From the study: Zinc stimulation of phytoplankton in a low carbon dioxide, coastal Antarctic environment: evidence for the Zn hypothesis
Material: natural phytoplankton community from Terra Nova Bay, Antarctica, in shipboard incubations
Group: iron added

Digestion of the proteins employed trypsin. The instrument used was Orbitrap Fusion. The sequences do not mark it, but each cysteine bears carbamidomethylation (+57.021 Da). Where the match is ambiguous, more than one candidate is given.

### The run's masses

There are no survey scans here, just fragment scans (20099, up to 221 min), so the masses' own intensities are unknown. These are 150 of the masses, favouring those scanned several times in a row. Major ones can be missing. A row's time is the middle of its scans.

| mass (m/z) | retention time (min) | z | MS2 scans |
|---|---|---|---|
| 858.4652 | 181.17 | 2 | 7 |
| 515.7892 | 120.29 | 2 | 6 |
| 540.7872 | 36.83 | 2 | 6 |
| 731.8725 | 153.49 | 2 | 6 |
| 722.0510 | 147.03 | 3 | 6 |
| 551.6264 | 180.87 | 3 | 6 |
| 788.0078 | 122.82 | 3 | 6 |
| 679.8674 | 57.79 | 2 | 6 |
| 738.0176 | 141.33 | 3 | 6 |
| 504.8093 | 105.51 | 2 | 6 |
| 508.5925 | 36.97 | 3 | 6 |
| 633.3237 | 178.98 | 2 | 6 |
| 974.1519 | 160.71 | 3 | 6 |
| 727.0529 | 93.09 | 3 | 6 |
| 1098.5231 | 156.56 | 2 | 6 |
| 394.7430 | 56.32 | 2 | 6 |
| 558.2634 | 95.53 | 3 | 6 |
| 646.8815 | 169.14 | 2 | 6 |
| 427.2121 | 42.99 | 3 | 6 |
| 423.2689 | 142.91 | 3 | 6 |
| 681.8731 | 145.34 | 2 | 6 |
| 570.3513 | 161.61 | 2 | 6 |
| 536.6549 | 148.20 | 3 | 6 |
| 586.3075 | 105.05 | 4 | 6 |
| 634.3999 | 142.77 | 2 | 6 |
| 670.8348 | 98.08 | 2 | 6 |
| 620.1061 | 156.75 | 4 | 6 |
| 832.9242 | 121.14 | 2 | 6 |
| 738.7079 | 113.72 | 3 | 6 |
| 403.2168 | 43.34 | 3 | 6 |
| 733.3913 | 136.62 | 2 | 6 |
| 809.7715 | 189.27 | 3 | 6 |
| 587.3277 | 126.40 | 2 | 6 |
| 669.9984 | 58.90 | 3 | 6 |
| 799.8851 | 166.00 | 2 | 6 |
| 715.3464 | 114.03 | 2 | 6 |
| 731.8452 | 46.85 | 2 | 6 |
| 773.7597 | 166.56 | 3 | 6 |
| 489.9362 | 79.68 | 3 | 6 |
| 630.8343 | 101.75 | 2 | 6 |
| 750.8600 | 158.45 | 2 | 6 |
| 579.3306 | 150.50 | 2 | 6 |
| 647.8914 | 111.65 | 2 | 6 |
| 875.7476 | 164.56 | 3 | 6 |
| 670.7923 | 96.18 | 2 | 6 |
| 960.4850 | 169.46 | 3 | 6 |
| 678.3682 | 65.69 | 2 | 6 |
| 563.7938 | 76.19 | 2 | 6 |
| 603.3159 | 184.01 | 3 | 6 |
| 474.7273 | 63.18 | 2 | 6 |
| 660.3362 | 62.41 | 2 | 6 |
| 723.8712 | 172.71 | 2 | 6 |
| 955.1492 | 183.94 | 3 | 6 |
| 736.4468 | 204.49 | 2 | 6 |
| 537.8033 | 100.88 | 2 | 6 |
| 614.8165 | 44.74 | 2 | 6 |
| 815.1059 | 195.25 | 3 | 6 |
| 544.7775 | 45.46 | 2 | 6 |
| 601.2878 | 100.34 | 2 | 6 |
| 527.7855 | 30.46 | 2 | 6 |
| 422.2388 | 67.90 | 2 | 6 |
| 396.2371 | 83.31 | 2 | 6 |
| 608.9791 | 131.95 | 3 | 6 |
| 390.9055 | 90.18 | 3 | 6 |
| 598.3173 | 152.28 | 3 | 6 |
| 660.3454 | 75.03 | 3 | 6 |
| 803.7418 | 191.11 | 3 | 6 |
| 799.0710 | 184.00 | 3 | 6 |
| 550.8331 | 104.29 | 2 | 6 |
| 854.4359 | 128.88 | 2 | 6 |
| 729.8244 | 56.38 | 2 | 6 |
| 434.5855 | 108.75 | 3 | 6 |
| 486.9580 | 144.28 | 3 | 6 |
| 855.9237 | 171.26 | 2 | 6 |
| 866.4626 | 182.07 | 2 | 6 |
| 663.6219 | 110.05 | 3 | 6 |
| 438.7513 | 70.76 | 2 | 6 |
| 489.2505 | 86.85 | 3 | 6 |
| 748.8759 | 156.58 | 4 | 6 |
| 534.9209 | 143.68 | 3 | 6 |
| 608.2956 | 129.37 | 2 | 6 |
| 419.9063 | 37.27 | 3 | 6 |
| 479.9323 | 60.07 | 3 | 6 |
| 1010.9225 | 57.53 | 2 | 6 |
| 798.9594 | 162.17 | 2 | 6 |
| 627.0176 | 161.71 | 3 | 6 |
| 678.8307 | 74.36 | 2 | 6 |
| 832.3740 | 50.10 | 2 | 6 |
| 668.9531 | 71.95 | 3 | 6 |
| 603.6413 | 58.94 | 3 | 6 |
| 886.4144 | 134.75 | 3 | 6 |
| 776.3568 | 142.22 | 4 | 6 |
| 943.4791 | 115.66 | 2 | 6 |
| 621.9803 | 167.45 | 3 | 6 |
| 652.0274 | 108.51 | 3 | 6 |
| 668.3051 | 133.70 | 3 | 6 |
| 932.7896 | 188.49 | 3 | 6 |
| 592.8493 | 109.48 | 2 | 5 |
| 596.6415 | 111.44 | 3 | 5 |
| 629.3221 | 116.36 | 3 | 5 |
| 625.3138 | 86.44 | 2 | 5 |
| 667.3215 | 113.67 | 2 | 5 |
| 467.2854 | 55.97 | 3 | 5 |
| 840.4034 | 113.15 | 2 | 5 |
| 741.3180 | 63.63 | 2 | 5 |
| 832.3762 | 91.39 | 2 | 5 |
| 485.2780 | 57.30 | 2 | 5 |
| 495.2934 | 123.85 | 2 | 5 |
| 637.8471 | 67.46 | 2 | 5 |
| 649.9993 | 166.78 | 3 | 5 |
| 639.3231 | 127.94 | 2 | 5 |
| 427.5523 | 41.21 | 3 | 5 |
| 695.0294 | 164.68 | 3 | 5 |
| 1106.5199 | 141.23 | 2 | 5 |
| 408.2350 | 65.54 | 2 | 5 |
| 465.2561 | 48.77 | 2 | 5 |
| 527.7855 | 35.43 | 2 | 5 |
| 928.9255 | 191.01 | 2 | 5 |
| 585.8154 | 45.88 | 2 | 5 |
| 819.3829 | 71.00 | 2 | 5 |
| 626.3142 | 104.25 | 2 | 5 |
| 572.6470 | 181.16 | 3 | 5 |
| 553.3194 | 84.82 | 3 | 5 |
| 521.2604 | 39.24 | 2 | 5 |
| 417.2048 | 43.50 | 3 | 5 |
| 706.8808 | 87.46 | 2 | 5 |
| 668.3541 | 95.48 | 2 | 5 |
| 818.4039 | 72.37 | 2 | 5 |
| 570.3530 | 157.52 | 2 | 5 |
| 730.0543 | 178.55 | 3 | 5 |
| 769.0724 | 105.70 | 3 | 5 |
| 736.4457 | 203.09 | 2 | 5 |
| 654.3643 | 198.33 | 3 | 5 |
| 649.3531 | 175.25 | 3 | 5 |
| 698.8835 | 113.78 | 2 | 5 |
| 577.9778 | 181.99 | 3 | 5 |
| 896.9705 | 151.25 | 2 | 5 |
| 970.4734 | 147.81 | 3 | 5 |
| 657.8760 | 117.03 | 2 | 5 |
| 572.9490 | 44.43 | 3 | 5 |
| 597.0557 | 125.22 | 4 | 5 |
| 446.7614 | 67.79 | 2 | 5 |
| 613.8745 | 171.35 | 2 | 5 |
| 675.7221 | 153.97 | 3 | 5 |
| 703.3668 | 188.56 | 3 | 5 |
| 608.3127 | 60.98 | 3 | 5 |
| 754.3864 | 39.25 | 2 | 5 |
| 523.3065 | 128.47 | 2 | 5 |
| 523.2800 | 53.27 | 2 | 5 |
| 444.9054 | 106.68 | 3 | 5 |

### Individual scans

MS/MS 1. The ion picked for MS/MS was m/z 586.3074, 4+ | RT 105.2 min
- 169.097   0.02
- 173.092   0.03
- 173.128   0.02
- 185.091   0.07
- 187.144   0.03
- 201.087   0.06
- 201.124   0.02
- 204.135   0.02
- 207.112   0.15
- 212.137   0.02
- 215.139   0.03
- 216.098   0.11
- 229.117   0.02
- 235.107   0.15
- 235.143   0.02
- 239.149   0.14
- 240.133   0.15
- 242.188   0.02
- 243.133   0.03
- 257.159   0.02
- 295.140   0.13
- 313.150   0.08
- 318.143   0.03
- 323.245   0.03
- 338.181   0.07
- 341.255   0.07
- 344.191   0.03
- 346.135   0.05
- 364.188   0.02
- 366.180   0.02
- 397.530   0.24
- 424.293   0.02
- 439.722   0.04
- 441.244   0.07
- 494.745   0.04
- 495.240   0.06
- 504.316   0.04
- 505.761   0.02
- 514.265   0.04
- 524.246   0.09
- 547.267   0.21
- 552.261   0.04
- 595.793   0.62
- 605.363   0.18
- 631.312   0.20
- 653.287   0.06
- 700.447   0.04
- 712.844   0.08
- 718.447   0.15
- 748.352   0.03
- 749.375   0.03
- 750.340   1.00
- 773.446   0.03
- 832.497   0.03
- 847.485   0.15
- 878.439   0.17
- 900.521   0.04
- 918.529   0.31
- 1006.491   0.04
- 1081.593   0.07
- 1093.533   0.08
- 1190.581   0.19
Assignments: {"338.181": "y2 +RY", "524.246": "y4 +GE", "653.287": "y5 +E", "750.340": "y6 +P", "878.439": "y7 +K", "439.722": "y7^2", "1006.491": "y8 +Q", "1093.533": "y9 +S", "547.267": "y9^2", "1190.581": "y10 +P", "595.793": "y10^2", "397.530": "y10^3", "631.312": "y11^2 +A", "712.844": "y12^2 +Y", "748.352": "y13^2 +A", "242.188": "b2 +KL", "341.255": "b3 +V", "504.316": "b4 +Y", "605.363": "b5 +T", "718.447": "b6 +I", "847.485": "b7 +E", "918.529": "b8 +A", "1081.593": "b9 +Y", "318.143": "y5-18^2", "494.745": "y8-18^2", "495.240": "y8-17^2", "323.245": "b3-18", "700.447": "b6-18", "900.521": "b8-18", "169.097": "internal AP", "173.092": "internal EA-28", "185.091": "internal PS", "187.144": "internal TI-28", "201.087": "internal EA", "207.112": "internal AY-28", "215.139": "internal TI", "216.098": "internal SQ", "235.107": "internal AY", "243.133": "internal IE", "257.159": "internal QK", "295.140": "internal PSQ-18", "313.150": "internal PSQ", "344.191": "internal SQK", "364.188": "internal VYT", "441.244": "internal PSQK"}
Matches:
1. KLVYTIEAYAPSQKPEGERY - very strong, 99%

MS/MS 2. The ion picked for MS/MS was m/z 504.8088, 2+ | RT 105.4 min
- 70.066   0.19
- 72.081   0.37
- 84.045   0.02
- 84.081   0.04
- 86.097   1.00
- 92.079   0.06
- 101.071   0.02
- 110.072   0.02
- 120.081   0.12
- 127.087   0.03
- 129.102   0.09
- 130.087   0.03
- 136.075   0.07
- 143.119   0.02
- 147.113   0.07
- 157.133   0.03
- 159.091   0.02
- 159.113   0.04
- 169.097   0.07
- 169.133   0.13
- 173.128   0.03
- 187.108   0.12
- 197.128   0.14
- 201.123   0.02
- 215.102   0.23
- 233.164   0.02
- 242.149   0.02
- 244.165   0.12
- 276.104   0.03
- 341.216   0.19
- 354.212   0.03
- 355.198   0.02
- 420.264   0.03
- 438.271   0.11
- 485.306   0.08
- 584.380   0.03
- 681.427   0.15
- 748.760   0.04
Assignments: {"147.113": "y1 +K", "244.165": "y2 +P", "485.306": "y4 +LQ", "584.380": "y5 +V", "681.427": "y6 +P", "341.216": "y6^2", "215.102": "b2 +VD", "129.102": "y1-18", "130.087": "y1-17", "354.212": "y3-18", "355.198": "y3-17", "187.108": "a2", "169.133": "internal PV-28", "197.128": "internal PV", "242.149": "internal LQ", "438.271": "internal PVLQ", "70.066": "immonium P", "72.081": "immonium V", "84.045": "immonium Q-17", "84.081": "immonium K-17", "86.097": "immonium L/I", "101.071": "immonium Q"}
Matches:
1. VDLPVLQPK - very strong, 99%

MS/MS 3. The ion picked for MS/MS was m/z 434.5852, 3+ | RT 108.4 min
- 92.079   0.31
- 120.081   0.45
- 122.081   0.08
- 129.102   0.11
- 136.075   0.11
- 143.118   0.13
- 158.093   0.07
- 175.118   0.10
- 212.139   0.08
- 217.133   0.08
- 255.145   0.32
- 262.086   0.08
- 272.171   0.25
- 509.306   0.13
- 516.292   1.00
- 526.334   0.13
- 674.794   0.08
Assignments: {"175.118": "y1 +R", "272.171": "y2 +P", "516.292": "y4 +PF", "526.334": "b5", "158.093": "y1-17", "255.145": "y2-17", "509.306": "b5-17", "262.086": "internal NM[+15.9949]", "120.081": "immonium F"}
Matches:
1. KLAVNM[+15.9949]IPFPR - strong, 90%

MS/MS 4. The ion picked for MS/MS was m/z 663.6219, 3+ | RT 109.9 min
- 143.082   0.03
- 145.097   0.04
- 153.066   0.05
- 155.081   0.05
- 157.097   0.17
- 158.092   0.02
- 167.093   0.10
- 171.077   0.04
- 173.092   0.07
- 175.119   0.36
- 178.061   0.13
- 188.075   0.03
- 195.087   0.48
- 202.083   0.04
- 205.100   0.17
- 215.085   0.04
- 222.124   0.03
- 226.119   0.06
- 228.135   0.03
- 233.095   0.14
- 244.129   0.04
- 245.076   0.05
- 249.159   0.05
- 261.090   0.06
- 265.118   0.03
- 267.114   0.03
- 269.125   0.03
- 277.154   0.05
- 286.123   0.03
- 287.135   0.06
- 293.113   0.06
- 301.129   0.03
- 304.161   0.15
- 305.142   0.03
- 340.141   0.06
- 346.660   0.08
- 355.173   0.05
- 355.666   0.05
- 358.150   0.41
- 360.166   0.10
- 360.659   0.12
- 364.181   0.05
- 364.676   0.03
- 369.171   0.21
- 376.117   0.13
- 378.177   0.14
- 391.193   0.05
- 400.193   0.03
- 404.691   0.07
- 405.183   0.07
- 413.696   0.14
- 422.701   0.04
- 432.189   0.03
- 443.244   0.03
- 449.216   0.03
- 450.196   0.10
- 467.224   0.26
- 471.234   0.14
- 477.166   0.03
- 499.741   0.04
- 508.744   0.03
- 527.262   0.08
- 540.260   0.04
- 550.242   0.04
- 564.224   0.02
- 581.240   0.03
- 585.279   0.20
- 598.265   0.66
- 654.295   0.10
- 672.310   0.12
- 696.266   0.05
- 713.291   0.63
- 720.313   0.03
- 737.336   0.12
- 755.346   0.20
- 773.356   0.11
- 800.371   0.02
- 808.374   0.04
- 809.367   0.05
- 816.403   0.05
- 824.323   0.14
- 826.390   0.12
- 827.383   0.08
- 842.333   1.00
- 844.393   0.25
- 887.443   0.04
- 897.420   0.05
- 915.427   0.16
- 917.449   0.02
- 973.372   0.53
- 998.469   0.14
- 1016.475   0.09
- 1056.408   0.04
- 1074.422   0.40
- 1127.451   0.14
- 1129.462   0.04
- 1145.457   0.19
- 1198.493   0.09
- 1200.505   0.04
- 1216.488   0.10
Assignments: {"175.119": "y1 +R", "304.161": "y2 +E", "467.224": "y3 +Y", "598.265": "y4 +M", "713.291": "y5 +D", "842.333": "y6 +E", "973.372": "y7 +M", "1074.422": "y8 +T", "1145.457": "y9 +A", "1216.488": "y10 +A", "195.087": "b2 +GH", "358.150": "b3 +Y", "471.234": "b4 +L", "585.279": "b5 +N", "672.310": "b6 +S", "773.356": "b7 +T", "844.393": "b8 +A", "422.701": "b8^2", "915.427": "b9 +A", "1016.475": "b10 +T", "508.744": "b10^2", "158.092": "y1-17", "287.135": "y2-17", "449.216": "y3-18", "450.196": "y3-17", "581.240": "y4-17", "696.266": "y5-17", "824.323": "y6-18", "1056.408": "y8-18", "1127.451": "y9-18", "564.224": "y9-18^2", "1198.493": "y10-18", "340.141": "b3-18", "654.295": "b6-18", "755.346": "b7-18", "378.177": "b7-18^2", "826.390": "b8-18", "413.696": "b8-18^2", "897.420": "b9-18", "998.469": "b10-18", "499.741": "b10-18^2", "167.093": "a2", "816.403": "a8", "143.082": "internal AA", "145.097": "internal TA-28", "155.081": "internal TA-18", "173.092": "internal TA", "202.083": "internal NS", "205.100": "internal TM-28", "215.085": "internal TM-18", "226.119": "internal TAA-18", "228.135": "internal LN", "233.095": "internal TM", "244.129": "internal TAA", "245.076": "internal ED", "249.159": "internal YL-28", "261.090": "internal ME", "265.118": "internal YE-28", "277.154": "internal YL", "293.113": "internal YE", "301.129": "internal HY", "376.117": "internal MED", "477.166": "internal TMED"}
Matches:
1. GHYLNSTAATMEDMYER - very strong, 99%

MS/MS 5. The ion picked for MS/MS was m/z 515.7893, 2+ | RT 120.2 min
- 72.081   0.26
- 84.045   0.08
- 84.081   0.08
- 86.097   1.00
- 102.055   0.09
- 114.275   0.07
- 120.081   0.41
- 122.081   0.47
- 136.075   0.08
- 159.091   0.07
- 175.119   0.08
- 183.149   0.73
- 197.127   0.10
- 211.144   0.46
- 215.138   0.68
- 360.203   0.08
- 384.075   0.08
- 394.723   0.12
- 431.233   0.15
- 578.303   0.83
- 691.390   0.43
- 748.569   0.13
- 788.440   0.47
Assignments: {"175.119": "y1 +R", "360.203": "y3 +NA", "431.233": "y4 +A", "578.303": "y5 +F", "691.390": "y6 +L", "788.440": "y7 +P", "394.723": "y7^2", "102.055": "a1", "215.138": "a2", "183.149": "internal LP-28", "211.144": "internal LP", "84.045": "immonium E-18", "86.097": "immonium L/I", "120.081": "immonium F"}
Matches:
1. ELPLFANAR - very strong, 99%

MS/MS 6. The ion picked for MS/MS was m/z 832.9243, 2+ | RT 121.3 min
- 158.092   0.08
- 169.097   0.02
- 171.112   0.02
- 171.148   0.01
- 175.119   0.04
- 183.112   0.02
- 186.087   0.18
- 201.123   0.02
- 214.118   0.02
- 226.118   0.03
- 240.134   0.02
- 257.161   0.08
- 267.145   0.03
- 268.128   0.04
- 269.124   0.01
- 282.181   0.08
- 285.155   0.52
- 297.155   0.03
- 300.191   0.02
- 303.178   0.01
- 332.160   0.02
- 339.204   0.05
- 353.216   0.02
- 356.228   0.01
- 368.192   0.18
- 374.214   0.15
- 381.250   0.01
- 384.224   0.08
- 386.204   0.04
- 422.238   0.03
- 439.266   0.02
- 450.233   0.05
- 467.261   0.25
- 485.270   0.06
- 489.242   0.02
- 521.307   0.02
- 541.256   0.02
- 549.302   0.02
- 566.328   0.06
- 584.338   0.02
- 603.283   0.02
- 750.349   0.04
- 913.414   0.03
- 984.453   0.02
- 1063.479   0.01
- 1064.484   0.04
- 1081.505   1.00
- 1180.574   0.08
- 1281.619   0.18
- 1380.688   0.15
Assignments: {"175.119": "y1 +R", "303.178": "y2 +Q", "374.214": "y3 +A", "489.242": "y4 +D", "603.283": "y5 +N", "750.349": "y6 +F", "913.414": "y7 +Y", "984.453": "y8 +A", "1081.505": "y9 +P", "541.256": "y9^2", "1180.574": "y10 +V", "1281.619": "y11 +T", "1380.688": "y12 +V", "186.087": "b2 +NA", "285.155": "b3 +V", "384.224": "b4 +V", "485.270": "b5 +T", "584.338": "b6 +V", "1064.484": "y9-17", "267.145": "b3-18", "268.128": "b3-17", "467.261": "b5-18", "566.328": "b6-18", "158.092": "a2", "257.161": "a3", "356.228": "a4", "169.097": "internal PA", "171.112": "internal AV", "183.112": "internal VT-18", "201.123": "internal VT", "282.181": "internal VVT-18", "300.191": "internal VVT", "332.160": "internal PAY"}
Matches:
1. NAVVTVPAYFNDAQR - very strong, 99%

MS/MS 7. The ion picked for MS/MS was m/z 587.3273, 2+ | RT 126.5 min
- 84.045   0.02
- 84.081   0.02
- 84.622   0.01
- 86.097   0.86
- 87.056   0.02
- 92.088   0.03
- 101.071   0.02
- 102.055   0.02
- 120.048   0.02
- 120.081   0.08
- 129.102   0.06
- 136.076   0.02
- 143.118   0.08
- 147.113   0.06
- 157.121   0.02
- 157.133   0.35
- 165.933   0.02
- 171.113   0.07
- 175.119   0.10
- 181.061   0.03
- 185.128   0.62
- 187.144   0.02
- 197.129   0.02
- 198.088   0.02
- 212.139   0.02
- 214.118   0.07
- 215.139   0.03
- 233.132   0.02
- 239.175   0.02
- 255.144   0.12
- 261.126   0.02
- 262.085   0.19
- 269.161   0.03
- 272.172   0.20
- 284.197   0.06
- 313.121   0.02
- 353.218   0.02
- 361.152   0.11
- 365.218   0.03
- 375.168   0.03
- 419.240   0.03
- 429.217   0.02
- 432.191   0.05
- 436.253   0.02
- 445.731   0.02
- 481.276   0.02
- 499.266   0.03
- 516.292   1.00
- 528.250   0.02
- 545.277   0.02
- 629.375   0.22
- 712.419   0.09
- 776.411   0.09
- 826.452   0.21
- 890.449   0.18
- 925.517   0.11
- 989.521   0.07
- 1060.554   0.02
Relative to scan 3, the neutral mass is about 128.09 Da lighter. The peaks in common include scan 3's y1, y2 and y4.
Assignments: {"175.119": "y1 +R", "272.172": "y2 +P", "419.240": "y3 +F", "516.292": "y4 +P", "629.375": "y5 +I", "776.411": "y6 +M[+15.9949]", "890.449": "y7 +N", "445.731": "y7^2", "989.521": "y8 +V", "1060.554": "y9 +A", "185.128": "b2 +LA", "284.197": "b3 +V", "545.277": "b5 +NM[+15.9949]", "255.144": "y2-17", "499.266": "y4-17", "826.452": "y7-64", "481.276": "b5-64", "528.250": "b5-17", "157.133": "a2", "143.118": "internal AV-28", "171.113": "internal AV", "214.118": "internal VN", "233.132": "internal M[+15.9949]I-28", "261.126": "internal M[+15.9949]I", "262.085": "internal NM[+15.9949]", "361.152": "internal VNM[+15.9949]", "375.168": "internal NM[+15.9949]I", "432.191": "internal AVNM[+15.9949]", "86.097": "immonium L/I", "87.056": "immonium N", "120.081": "immonium F"}
Matches:
1. LAVNM[+15.9949]IPFPR - very strong, 99%

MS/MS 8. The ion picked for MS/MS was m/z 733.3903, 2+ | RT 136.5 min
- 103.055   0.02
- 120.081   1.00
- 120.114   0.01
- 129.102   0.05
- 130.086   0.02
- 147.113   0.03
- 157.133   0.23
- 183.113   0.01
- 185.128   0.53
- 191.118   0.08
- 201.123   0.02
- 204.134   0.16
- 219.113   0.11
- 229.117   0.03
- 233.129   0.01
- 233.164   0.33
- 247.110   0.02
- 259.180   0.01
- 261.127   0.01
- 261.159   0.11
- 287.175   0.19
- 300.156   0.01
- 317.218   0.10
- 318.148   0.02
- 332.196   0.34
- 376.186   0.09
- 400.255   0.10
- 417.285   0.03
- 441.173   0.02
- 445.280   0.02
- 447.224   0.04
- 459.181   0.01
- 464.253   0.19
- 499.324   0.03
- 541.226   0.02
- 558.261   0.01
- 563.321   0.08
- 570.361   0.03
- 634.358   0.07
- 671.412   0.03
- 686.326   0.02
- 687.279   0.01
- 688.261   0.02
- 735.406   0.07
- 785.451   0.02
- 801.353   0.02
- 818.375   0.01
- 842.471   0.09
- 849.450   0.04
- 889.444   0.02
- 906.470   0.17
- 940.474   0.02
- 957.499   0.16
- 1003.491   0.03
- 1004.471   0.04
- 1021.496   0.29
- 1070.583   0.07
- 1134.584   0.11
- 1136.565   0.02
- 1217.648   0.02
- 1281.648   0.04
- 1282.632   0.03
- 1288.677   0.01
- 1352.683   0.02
Assignments: {"147.113": "y1 +K", "204.134": "y2 +G", "317.218": "y3 +L", "464.253": "y4 +M[+15.9949]", "563.321": "y5 +V", "634.358": "y6 +A", "735.406": "y7 +T", "849.450": "y8 +N", "906.470": "y9 +G", "1021.496": "y10 +D", "1134.584": "y11 +L", "1281.648": "y12 +F", "1352.683": "y13 +A", "185.128": "b2 +IA", "332.196": "b3 +F", "445.280": "b4 +L", "129.102": "y1-18", "130.086": "y1-17", "400.255": "y4-64", "447.224": "y4-17", "499.324": "y5-64", "570.361": "y6-64", "671.412": "y7-64", "785.451": "y8-64", "842.471": "y9-64", "889.444": "y9-17", "957.499": "y10-64", "1003.491": "y10-18", "1004.471": "y10-17", "1070.583": "y11-64", "1217.648": "y12-64", "157.133": "a2", "417.285": "a4", "191.118": "internal AF-28", "201.123": "internal LD-28", "219.113": "internal AF", "229.117": "internal LD", "233.164": "internal FL-28", "247.110": "internal VM[+15.9949]", "261.127": "internal M[+15.9949]L", "261.159": "internal FL", "318.148": "internal AVM[+15.9949]", "376.186": "internal FLD", "120.081": "immonium F"}
Matches:
1. IAFLDGNTAVM[+15.9949]LGK - very strong, 99%

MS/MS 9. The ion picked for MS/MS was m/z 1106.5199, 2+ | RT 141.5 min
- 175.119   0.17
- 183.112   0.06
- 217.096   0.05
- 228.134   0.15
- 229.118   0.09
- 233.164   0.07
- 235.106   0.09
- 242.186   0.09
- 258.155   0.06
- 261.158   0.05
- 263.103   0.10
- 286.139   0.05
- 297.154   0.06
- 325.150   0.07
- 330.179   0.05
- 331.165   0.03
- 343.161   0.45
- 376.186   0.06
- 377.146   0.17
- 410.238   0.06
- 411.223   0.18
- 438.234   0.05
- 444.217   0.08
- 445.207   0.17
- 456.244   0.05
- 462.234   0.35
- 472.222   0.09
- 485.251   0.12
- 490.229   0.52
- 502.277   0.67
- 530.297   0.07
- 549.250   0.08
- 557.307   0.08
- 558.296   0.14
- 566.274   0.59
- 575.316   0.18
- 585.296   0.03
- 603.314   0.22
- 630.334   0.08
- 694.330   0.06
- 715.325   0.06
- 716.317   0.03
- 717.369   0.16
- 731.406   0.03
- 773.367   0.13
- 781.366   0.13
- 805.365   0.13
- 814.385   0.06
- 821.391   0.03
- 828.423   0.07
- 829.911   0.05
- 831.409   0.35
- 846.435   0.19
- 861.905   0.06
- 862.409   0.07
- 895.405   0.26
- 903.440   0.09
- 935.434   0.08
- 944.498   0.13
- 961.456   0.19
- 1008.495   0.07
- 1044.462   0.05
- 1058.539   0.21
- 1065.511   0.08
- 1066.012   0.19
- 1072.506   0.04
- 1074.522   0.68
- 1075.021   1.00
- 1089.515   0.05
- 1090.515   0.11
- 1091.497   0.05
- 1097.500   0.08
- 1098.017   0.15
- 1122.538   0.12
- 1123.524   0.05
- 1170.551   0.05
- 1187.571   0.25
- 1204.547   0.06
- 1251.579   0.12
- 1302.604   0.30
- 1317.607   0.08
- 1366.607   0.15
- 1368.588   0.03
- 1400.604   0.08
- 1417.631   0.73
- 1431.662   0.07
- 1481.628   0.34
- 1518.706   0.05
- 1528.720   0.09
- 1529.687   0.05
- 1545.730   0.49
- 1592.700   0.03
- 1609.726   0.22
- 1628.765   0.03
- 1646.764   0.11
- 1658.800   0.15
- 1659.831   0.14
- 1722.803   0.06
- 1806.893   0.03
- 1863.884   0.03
Assignments: {"175.119": "y1 +R", "566.274": "y4 +PFM[+15.9949]", "694.330": "y5 +Q", "781.366": "y6 +S", "895.405": "y7 +N", "1008.495": "y8 +I", "1122.538": "y9 +N", "1251.579": "y10 +E", "1366.607": "y11 +D", "1481.628": "y12 +D", "1609.726": "y13 +K", "805.365": "y13^2", "1722.803": "y14 +L", "861.905": "y14^2", "935.434": "y15^2 +F", "228.134": "b3 +GGL", "343.161": "b4 +D", "490.229": "b5 +F", "603.314": "b6 +L", "731.406": "b7 +K", "846.435": "b8 +D", "961.456": "b9 +D", "1090.515": "b10 +E", "1204.547": "b11 +N", "1431.662": "b13 +IN", "1518.706": "b14 +S", "1646.764": "b15 +Q", "258.155": "y2-64", "502.277": "y4-64", "549.250": "y4-17", "630.334": "y5-64", "717.369": "y6-64", "831.409": "y7-64", "944.498": "y8-64", "1058.539": "y9-64", "1187.571": "y10-64", "1302.604": "y11-64", "1417.631": "y12-64", "1545.730": "y13-64", "1592.700": "y13-17", "773.367": "y13-64^2", "1658.800": "y14-64", "829.911": "y14-64^2", "903.440": "y15-64^2", "325.150": "b4-18", "472.222": "b5-18", "585.296": "b6-18", "828.423": "b8-18", "1628.765": "b15-18", "462.234": "a5", "575.316": "a6", "1074.522": "precursor-64^2", "1098.017": "precursor-17^2", "286.139": "internal GLD", "376.186": "internal LDF", "862.409": "y14^2 iso1", "1075.021": "precursor-64^2 iso1"}
Matches:
1. GGLDFLKDDENINSQPFM[+15.9949]R - very strong, 99%

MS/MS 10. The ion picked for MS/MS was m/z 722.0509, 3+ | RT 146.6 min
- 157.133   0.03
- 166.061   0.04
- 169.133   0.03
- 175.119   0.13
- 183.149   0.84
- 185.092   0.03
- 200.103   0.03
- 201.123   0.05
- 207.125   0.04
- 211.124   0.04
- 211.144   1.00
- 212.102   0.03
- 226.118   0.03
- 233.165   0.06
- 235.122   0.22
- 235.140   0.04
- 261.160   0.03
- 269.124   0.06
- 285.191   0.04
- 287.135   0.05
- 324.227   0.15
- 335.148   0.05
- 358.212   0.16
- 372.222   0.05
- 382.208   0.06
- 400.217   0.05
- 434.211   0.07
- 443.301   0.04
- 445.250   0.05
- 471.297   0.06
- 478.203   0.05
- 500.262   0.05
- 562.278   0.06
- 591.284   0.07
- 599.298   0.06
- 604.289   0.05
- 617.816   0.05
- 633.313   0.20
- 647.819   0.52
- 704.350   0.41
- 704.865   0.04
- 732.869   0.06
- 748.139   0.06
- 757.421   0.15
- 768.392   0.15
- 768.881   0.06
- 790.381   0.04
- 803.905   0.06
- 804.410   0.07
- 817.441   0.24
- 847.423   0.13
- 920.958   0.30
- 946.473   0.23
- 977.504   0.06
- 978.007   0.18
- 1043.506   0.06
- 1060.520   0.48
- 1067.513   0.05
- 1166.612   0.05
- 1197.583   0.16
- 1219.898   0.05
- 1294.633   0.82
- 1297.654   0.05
Assignments: {"175.119": "y1 +R", "335.148": "y2 +C", "434.211": "y3 +V", "562.278": "y4 +Q", "633.313": "y5 +A", "704.350": "y6 +A", "817.441": "y7 +I", "946.473": "y8 +E", "1060.520": "y9 +N", "1197.583": "y10 +H", "599.298": "y10^2", "1294.633": "y11 +P", "647.819": "y11^2", "732.869": "y13^2 +GL", "768.392": "y14^2 +A", "803.905": "y15^2 +A", "847.423": "y16^2 +S", "920.958": "y17^2 +F", "977.504": "y18^2 +L", "211.144": "b2 +LP", "324.227": "b3 +L", "471.297": "b4 +F", "757.421": "b8", "1043.506": "y9-17", "183.149": "a2", "443.301": "a4", "200.103": "internal AQ", "233.165": "internal LF-28", "261.160": "internal LF", "287.135": "internal SAAG", "358.212": "internal PLF", "478.203": "internal PHNE", "591.284": "internal PHNEI", "804.410": "y15^2 iso1"}
Matches:
1. LPLFSAAGLPHNEIAAQVCR - very strong, 99%

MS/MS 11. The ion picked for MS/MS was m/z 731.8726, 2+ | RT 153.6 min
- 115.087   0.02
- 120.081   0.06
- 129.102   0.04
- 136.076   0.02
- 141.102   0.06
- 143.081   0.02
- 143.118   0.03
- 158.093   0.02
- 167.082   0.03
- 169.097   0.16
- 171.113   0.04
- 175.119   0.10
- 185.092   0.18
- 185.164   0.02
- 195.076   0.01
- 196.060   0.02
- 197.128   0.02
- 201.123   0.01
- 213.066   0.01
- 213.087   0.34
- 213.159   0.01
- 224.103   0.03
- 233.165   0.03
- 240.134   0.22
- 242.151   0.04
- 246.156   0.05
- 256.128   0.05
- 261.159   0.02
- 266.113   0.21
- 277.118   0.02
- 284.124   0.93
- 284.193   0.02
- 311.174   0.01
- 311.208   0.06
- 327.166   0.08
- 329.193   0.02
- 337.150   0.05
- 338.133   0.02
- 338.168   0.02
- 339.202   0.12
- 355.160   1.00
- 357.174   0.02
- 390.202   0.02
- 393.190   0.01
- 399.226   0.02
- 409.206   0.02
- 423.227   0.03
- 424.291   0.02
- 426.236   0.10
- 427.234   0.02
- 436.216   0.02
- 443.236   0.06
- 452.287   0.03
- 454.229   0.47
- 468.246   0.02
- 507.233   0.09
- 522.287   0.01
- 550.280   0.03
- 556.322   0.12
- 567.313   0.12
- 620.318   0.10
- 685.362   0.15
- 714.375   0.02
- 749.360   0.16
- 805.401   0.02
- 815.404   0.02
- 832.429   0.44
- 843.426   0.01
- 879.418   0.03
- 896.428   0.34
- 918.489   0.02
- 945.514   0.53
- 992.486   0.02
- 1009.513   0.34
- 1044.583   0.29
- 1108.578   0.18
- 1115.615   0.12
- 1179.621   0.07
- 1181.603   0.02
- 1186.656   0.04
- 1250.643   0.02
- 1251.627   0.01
Assignments: {"175.119": "y1 +R", "246.156": "y2 +A", "393.190": "y3 +M[+15.9949]", "507.233": "y4 +N", "620.318": "y5 +I", "749.360": "y6 +E", "896.428": "y7 +F", "1009.513": "y8 +L", "1108.578": "y9 +V", "1179.621": "y10 +A", "213.087": "b2 +DP", "284.124": "b3 +A", "355.160": "b4 +A", "454.229": "b5 +V", "567.313": "b6 +L", "714.375": "b7 +F", "843.426": "b8 +E", "158.093": "y1-17", "329.193": "y3-64", "443.236": "y4-64", "556.322": "y5-64", "685.362": "y6-64", "832.429": "y7-64", "945.514": "y8-64", "992.486": "y8-17", "1044.583": "y9-64", "1115.615": "y10-64", "1186.656": "y11-64", "195.076": "b2-18", "266.113": "b3-18", "337.150": "b4-18", "436.216": "b5-18", "185.092": "a2", "256.128": "a3", "327.166": "a4", "426.236": "a5", "115.087": "internal AA-28", "141.102": "internal PA-28", "143.081": "internal AA", "143.118": "internal AV-28", "169.097": "internal PA", "171.113": "internal AV", "185.164": "internal VL-28", "213.159": "internal VL", "233.165": "internal LF-28", "240.134": "internal PAA", "242.151": "internal AAV", "261.159": "internal LF", "277.118": "internal FE", "339.202": "internal PAAV", "357.174": "internal EIN", "390.202": "internal LFE", "452.287": "internal PAAVL", "120.081": "immonium F"}
Matches:
1. DPAAVLFEINM[+15.9949]AR - very strong, 99%

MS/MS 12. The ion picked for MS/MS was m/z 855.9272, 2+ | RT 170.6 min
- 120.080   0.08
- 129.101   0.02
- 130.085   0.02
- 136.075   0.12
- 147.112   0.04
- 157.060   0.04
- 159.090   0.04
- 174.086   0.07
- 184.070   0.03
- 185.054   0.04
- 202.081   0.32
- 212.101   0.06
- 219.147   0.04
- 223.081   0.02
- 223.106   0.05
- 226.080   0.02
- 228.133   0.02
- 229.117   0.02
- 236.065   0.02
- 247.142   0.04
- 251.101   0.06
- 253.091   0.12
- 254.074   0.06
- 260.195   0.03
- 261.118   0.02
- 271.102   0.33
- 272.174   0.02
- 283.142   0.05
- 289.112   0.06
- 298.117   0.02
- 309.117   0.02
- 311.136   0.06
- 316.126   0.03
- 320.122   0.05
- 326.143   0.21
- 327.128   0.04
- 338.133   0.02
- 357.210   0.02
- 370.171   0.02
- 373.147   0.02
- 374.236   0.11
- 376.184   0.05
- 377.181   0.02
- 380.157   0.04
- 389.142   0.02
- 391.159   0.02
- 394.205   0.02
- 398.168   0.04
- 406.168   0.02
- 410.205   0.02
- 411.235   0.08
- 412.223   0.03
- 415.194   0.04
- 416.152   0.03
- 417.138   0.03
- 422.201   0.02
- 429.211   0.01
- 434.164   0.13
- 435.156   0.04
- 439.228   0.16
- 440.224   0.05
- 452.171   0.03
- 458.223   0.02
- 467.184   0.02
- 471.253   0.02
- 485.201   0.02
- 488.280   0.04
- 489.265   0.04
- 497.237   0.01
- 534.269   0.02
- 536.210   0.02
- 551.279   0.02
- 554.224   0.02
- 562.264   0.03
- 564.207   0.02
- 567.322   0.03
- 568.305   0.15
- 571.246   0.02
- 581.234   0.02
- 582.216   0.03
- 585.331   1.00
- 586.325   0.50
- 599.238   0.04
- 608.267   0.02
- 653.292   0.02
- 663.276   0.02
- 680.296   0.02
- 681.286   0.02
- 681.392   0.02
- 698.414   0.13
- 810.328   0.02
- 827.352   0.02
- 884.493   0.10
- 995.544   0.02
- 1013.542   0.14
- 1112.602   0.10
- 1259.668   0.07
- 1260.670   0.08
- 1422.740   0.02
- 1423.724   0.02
Assignments: {"147.112": "y1 +K", "260.195": "y2 +I", "374.236": "y3 +N", "488.280": "y4 +N", "585.331": "y5 +P", "698.414": "y6 +I", "884.493": "y7 +W", "1013.542": "y8 +E", "1112.602": "y9 +V", "1259.668": "y10 +F", "1422.740": "y11 +Y", "202.081": "b2 +NS", "289.112": "b3 +S", "452.171": "b4 +Y", "599.238": "b5 +F", "827.352": "b7 +VE", "129.101": "y1-18", "130.085": "y1-17", "357.210": "y3-17", "471.253": "y4-17", "568.305": "y5-17", "681.392": "y6-17", "184.070": "b2-18", "185.054": "b2-17", "271.102": "b3-18", "434.164": "b4-18", "581.234": "b5-18", "582.216": "b5-17", "680.296": "b6-18", "681.286": "b6-17", "810.328": "b7-17", "174.086": "a2", "261.118": "a3", "571.246": "a5", "212.101": "internal PN", "219.147": "internal FV-28", "223.106": "internal SY-28", "228.133": "internal NI", "229.117": "internal VE", "247.142": "internal FV", "251.101": "internal SY", "283.142": "internal YF-28", "298.117": "internal EW-18", "311.136": "internal YF", "316.126": "internal EW", "320.122": "internal SSY-18", "326.143": "internal PNN", "338.133": "internal SSY", "376.184": "internal FVE", "380.157": "internal SYF-18", "398.168": "internal SYF", "410.205": "internal YFV", "415.194": "internal VEW", "429.211": "internal EWI", "439.228": "internal IPNN", "485.201": "internal SSYF", "497.237": "internal SYFV", "562.264": "internal FVEW", "120.080": "immonium F", "136.075": "immonium Y", "159.090": "immonium W", "1260.670": "y10 iso1"}
Matches:
1. NSSYFVEWIPNNIK - very strong, 99%

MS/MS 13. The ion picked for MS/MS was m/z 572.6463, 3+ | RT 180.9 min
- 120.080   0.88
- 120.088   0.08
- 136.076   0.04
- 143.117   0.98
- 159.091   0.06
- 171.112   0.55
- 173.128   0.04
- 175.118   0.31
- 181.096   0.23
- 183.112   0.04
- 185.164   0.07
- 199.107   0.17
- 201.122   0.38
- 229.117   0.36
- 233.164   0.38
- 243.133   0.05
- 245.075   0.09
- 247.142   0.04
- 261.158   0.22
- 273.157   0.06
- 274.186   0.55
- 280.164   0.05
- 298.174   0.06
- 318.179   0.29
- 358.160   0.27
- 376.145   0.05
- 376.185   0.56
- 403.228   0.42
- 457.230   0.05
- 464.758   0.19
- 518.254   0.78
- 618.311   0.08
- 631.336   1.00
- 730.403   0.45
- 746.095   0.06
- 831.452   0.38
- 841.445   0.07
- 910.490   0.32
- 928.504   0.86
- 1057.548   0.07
Assignments: {"175.118": "y1 +R", "274.186": "y2 +V", "403.228": "y3 +E", "518.254": "y4 +D", "631.336": "y5 +I", "730.403": "y6 +V", "831.452": "y7 +T", "928.504": "y8 +P", "464.758": "y8^2", "1057.548": "y9 +E", "171.112": "b2 +AV", "318.179": "b3 +F", "910.490": "y8-18", "143.117": "a2", "173.128": "internal TV-28", "181.096": "internal PT-18", "183.112": "internal TV-18", "199.107": "internal PT", "201.122": "internal TV", "229.117": "internal LD", "233.164": "internal FL-28", "243.133": "internal LE", "245.075": "internal DE", "247.142": "internal VF", "261.158": "internal FL", "280.164": "internal PTV-18", "298.174": "internal PTV", "358.160": "internal DLE", "376.185": "internal FLD", "457.230": "internal VIDE", "120.080": "immonium F"}
Matches:
1. AVFLDLEPTVIDEVR - very strong, 99%

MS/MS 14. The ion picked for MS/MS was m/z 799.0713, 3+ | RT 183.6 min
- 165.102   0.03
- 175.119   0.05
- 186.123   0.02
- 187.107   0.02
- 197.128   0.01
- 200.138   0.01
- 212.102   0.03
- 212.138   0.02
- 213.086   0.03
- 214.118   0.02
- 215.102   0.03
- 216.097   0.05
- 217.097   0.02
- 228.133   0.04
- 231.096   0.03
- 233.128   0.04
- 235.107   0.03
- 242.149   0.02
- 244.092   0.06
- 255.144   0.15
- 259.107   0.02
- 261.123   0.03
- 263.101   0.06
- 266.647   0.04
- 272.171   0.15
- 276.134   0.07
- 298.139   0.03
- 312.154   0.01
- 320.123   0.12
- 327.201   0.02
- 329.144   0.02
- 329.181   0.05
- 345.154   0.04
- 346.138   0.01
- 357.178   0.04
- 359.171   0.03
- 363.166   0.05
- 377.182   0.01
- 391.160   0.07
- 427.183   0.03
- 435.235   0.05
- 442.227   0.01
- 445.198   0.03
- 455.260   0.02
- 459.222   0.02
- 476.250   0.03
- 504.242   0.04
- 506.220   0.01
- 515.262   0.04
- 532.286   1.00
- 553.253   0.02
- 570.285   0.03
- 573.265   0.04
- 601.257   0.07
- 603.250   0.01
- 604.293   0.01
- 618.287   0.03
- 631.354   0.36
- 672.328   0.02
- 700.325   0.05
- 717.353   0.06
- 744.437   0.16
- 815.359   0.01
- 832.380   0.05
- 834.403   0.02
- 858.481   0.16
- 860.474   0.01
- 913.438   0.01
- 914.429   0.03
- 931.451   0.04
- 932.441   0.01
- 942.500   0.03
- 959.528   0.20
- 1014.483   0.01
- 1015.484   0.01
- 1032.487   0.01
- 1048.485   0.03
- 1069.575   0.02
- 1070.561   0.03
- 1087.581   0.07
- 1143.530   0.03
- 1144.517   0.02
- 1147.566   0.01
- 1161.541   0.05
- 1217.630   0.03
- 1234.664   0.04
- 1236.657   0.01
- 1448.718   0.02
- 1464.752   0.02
Assignments: {"175.119": "y1 +R", "272.171": "y2 +P", "435.235": "y3 +Y", "532.286": "y4 +P", "266.647": "y4^2", "631.354": "y5 +V", "744.437": "y6 +L", "858.481": "y7 +N", "959.528": "y8 +T", "1087.581": "y9 +Q", "1234.664": "y10 +F", "1464.752": "y12 +TE", "263.101": "b2 +FD", "320.123": "b3 +G", "391.160": "b4 +A", "504.242": "b5 +L", "618.287": "b6 +N", "717.353": "b7 +V", "832.380": "b8 +D", "931.451": "b9 +V", "1032.487": "b10 +T", "1161.541": "b11 +E", "255.144": "y2-17", "515.262": "y4-17", "942.500": "y8-17", "1069.575": "y9-18", "1070.561": "y9-17", "1217.630": "y10-17", "601.257": "b6-17", "700.325": "b7-17", "815.359": "b8-17", "913.438": "b9-18", "914.429": "b9-17", "1014.483": "b10-18", "1143.530": "b11-18", "1144.517": "b11-17", "235.107": "a2", "363.166": "a4", "476.250": "a5", "186.123": "internal NV-28", "187.107": "internal VD-28", "197.128": "internal VP", "200.138": "internal LN-28", "213.086": "internal TE-18", "214.118": "internal NV", "215.102": "internal VD", "216.097": "internal TN", "228.133": "internal LN", "231.096": "internal TE", "233.128": "internal PY-28", "242.149": "internal GAL", "244.092": "internal DGA", "261.123": "internal PY", "276.134": "internal FQ", "327.201": "internal LNV", "329.144": "internal NVD", "329.181": "internal TNL", "357.178": "internal DGAL", "359.171": "internal FQT-18", "377.182": "internal FQT", "442.227": "internal LNVD", "506.220": "internal TEFQ", "1015.484": "b10-18 iso1"}
Matches:
1. FDGALNVDVTEFQTNLVPYPR - very strong, 99%

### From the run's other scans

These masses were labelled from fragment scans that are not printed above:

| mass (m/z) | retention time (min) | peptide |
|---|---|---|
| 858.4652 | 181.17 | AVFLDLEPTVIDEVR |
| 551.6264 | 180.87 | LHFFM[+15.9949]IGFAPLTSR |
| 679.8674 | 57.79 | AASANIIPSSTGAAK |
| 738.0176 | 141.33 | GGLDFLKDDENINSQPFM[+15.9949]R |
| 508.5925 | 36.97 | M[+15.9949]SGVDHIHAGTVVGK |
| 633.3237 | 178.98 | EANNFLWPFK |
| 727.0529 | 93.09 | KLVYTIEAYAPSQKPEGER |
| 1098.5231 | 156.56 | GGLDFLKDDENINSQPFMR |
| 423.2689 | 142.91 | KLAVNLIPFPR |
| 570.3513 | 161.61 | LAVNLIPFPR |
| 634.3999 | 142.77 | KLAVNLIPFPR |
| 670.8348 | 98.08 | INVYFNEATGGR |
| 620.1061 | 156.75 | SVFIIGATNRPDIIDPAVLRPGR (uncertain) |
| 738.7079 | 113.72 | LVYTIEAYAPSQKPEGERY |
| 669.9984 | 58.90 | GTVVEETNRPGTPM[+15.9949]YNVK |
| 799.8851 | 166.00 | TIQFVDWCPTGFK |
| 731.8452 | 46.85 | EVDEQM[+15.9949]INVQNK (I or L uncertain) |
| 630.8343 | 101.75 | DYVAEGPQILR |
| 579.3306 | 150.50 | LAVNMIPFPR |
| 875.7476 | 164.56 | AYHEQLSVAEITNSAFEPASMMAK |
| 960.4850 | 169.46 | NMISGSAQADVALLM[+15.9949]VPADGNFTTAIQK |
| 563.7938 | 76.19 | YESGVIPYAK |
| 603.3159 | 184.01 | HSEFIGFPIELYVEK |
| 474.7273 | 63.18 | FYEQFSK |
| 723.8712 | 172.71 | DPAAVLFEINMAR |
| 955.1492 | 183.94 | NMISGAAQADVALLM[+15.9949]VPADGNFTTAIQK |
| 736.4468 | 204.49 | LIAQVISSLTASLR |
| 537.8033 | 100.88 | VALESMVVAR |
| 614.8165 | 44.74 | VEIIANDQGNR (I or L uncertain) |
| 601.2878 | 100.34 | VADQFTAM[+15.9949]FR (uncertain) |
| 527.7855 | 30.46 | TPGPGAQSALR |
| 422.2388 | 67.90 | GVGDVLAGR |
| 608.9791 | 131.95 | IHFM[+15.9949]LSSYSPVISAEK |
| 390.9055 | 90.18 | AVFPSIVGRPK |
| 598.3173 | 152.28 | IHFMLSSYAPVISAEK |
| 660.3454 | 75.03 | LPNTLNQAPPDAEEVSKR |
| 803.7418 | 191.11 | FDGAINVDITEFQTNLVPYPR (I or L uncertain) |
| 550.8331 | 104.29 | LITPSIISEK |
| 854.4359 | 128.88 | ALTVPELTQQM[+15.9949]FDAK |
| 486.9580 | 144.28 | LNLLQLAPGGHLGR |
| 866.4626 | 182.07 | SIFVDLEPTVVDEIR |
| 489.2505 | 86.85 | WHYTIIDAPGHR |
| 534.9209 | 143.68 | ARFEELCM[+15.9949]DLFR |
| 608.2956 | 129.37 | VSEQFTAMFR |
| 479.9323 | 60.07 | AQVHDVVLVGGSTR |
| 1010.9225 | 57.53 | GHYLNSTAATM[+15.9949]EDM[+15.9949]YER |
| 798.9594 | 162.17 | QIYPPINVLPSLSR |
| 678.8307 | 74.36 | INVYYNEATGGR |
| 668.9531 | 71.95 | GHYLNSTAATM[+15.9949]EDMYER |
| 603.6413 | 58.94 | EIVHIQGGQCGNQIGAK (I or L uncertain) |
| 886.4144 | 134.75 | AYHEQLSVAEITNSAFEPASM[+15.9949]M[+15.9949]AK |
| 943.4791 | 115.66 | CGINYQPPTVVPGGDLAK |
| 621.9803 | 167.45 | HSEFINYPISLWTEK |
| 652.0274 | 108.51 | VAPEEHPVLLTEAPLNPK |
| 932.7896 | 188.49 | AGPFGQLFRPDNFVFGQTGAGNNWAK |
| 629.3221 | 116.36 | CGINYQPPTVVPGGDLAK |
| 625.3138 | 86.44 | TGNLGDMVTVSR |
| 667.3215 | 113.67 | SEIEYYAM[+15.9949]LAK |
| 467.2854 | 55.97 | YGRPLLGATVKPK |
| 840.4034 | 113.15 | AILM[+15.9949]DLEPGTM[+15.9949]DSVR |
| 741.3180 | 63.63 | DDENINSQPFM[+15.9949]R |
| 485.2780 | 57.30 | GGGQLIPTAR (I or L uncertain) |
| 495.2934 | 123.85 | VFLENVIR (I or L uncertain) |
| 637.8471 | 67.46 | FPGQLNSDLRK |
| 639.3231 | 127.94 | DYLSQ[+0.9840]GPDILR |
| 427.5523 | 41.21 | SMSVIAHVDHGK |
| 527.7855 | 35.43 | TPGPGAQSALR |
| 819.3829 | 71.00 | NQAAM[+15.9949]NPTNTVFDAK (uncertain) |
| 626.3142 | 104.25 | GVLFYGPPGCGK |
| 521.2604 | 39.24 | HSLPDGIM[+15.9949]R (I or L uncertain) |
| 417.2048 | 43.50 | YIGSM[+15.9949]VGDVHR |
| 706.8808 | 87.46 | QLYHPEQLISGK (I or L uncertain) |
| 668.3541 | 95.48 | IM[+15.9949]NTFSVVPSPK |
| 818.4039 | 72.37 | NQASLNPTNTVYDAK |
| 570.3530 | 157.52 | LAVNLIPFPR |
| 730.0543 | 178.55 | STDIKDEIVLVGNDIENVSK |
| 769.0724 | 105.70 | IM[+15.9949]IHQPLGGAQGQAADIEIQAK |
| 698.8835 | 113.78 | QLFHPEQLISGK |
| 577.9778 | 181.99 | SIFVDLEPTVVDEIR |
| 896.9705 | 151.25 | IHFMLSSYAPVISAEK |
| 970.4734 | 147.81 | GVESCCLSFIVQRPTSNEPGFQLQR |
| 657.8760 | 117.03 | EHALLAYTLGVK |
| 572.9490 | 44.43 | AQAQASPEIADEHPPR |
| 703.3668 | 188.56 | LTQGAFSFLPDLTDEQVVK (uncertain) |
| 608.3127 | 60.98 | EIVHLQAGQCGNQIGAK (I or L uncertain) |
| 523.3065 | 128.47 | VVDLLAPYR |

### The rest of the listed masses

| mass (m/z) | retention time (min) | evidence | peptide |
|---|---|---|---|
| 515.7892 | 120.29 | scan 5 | ELPLFANAR |
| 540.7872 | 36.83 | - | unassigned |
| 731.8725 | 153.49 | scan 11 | DPAAVLFEINM[+15.9949]AR |
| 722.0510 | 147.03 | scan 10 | LPLFSAAGLPHNEIAAQVCR |
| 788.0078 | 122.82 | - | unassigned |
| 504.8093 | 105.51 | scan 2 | VDLPVLQPK |
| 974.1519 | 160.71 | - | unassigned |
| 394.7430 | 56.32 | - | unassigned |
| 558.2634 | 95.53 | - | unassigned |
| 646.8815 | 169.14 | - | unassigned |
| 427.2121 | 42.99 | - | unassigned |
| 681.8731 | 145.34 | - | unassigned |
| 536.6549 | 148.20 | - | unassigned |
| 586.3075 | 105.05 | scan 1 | KLVYTIEAYAPSQKPEGERY |
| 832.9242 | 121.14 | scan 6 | NAVVTVPAYFNDAQR |
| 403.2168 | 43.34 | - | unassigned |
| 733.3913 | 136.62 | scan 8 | IAFLDGNTAVM[+15.9949]LGK |
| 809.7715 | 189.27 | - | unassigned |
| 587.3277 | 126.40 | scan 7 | LAVNM[+15.9949]IPFPR |
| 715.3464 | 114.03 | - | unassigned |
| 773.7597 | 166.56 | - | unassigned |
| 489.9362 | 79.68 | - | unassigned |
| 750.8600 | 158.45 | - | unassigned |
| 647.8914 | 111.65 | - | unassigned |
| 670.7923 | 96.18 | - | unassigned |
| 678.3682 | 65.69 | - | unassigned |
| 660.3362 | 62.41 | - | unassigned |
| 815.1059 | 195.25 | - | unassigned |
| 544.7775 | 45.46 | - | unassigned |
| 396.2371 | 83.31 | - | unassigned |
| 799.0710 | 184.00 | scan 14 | FDGALNVDVTEFQTNLVPYPR |
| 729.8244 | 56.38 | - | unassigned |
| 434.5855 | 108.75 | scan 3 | KLAVNM[+15.9949]IPFPR |
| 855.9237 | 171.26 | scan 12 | NSSYFVEWIPNNIK |
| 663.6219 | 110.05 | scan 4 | GHYLNSTAATMEDMYER |
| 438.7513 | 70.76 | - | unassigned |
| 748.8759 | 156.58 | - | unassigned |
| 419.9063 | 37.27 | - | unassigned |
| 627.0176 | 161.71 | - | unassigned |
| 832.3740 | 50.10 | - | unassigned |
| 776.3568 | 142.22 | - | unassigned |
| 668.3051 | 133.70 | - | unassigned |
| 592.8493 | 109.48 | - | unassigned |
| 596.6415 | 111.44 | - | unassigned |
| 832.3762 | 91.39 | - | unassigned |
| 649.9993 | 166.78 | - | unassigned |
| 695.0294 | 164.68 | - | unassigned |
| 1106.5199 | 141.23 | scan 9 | GGLDFLKDDENINSQPFM[+15.9949]R |
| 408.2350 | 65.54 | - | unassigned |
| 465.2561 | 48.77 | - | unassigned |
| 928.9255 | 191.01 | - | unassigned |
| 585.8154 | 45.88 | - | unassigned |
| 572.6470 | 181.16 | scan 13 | AVFLDLEPTVIDEVR |
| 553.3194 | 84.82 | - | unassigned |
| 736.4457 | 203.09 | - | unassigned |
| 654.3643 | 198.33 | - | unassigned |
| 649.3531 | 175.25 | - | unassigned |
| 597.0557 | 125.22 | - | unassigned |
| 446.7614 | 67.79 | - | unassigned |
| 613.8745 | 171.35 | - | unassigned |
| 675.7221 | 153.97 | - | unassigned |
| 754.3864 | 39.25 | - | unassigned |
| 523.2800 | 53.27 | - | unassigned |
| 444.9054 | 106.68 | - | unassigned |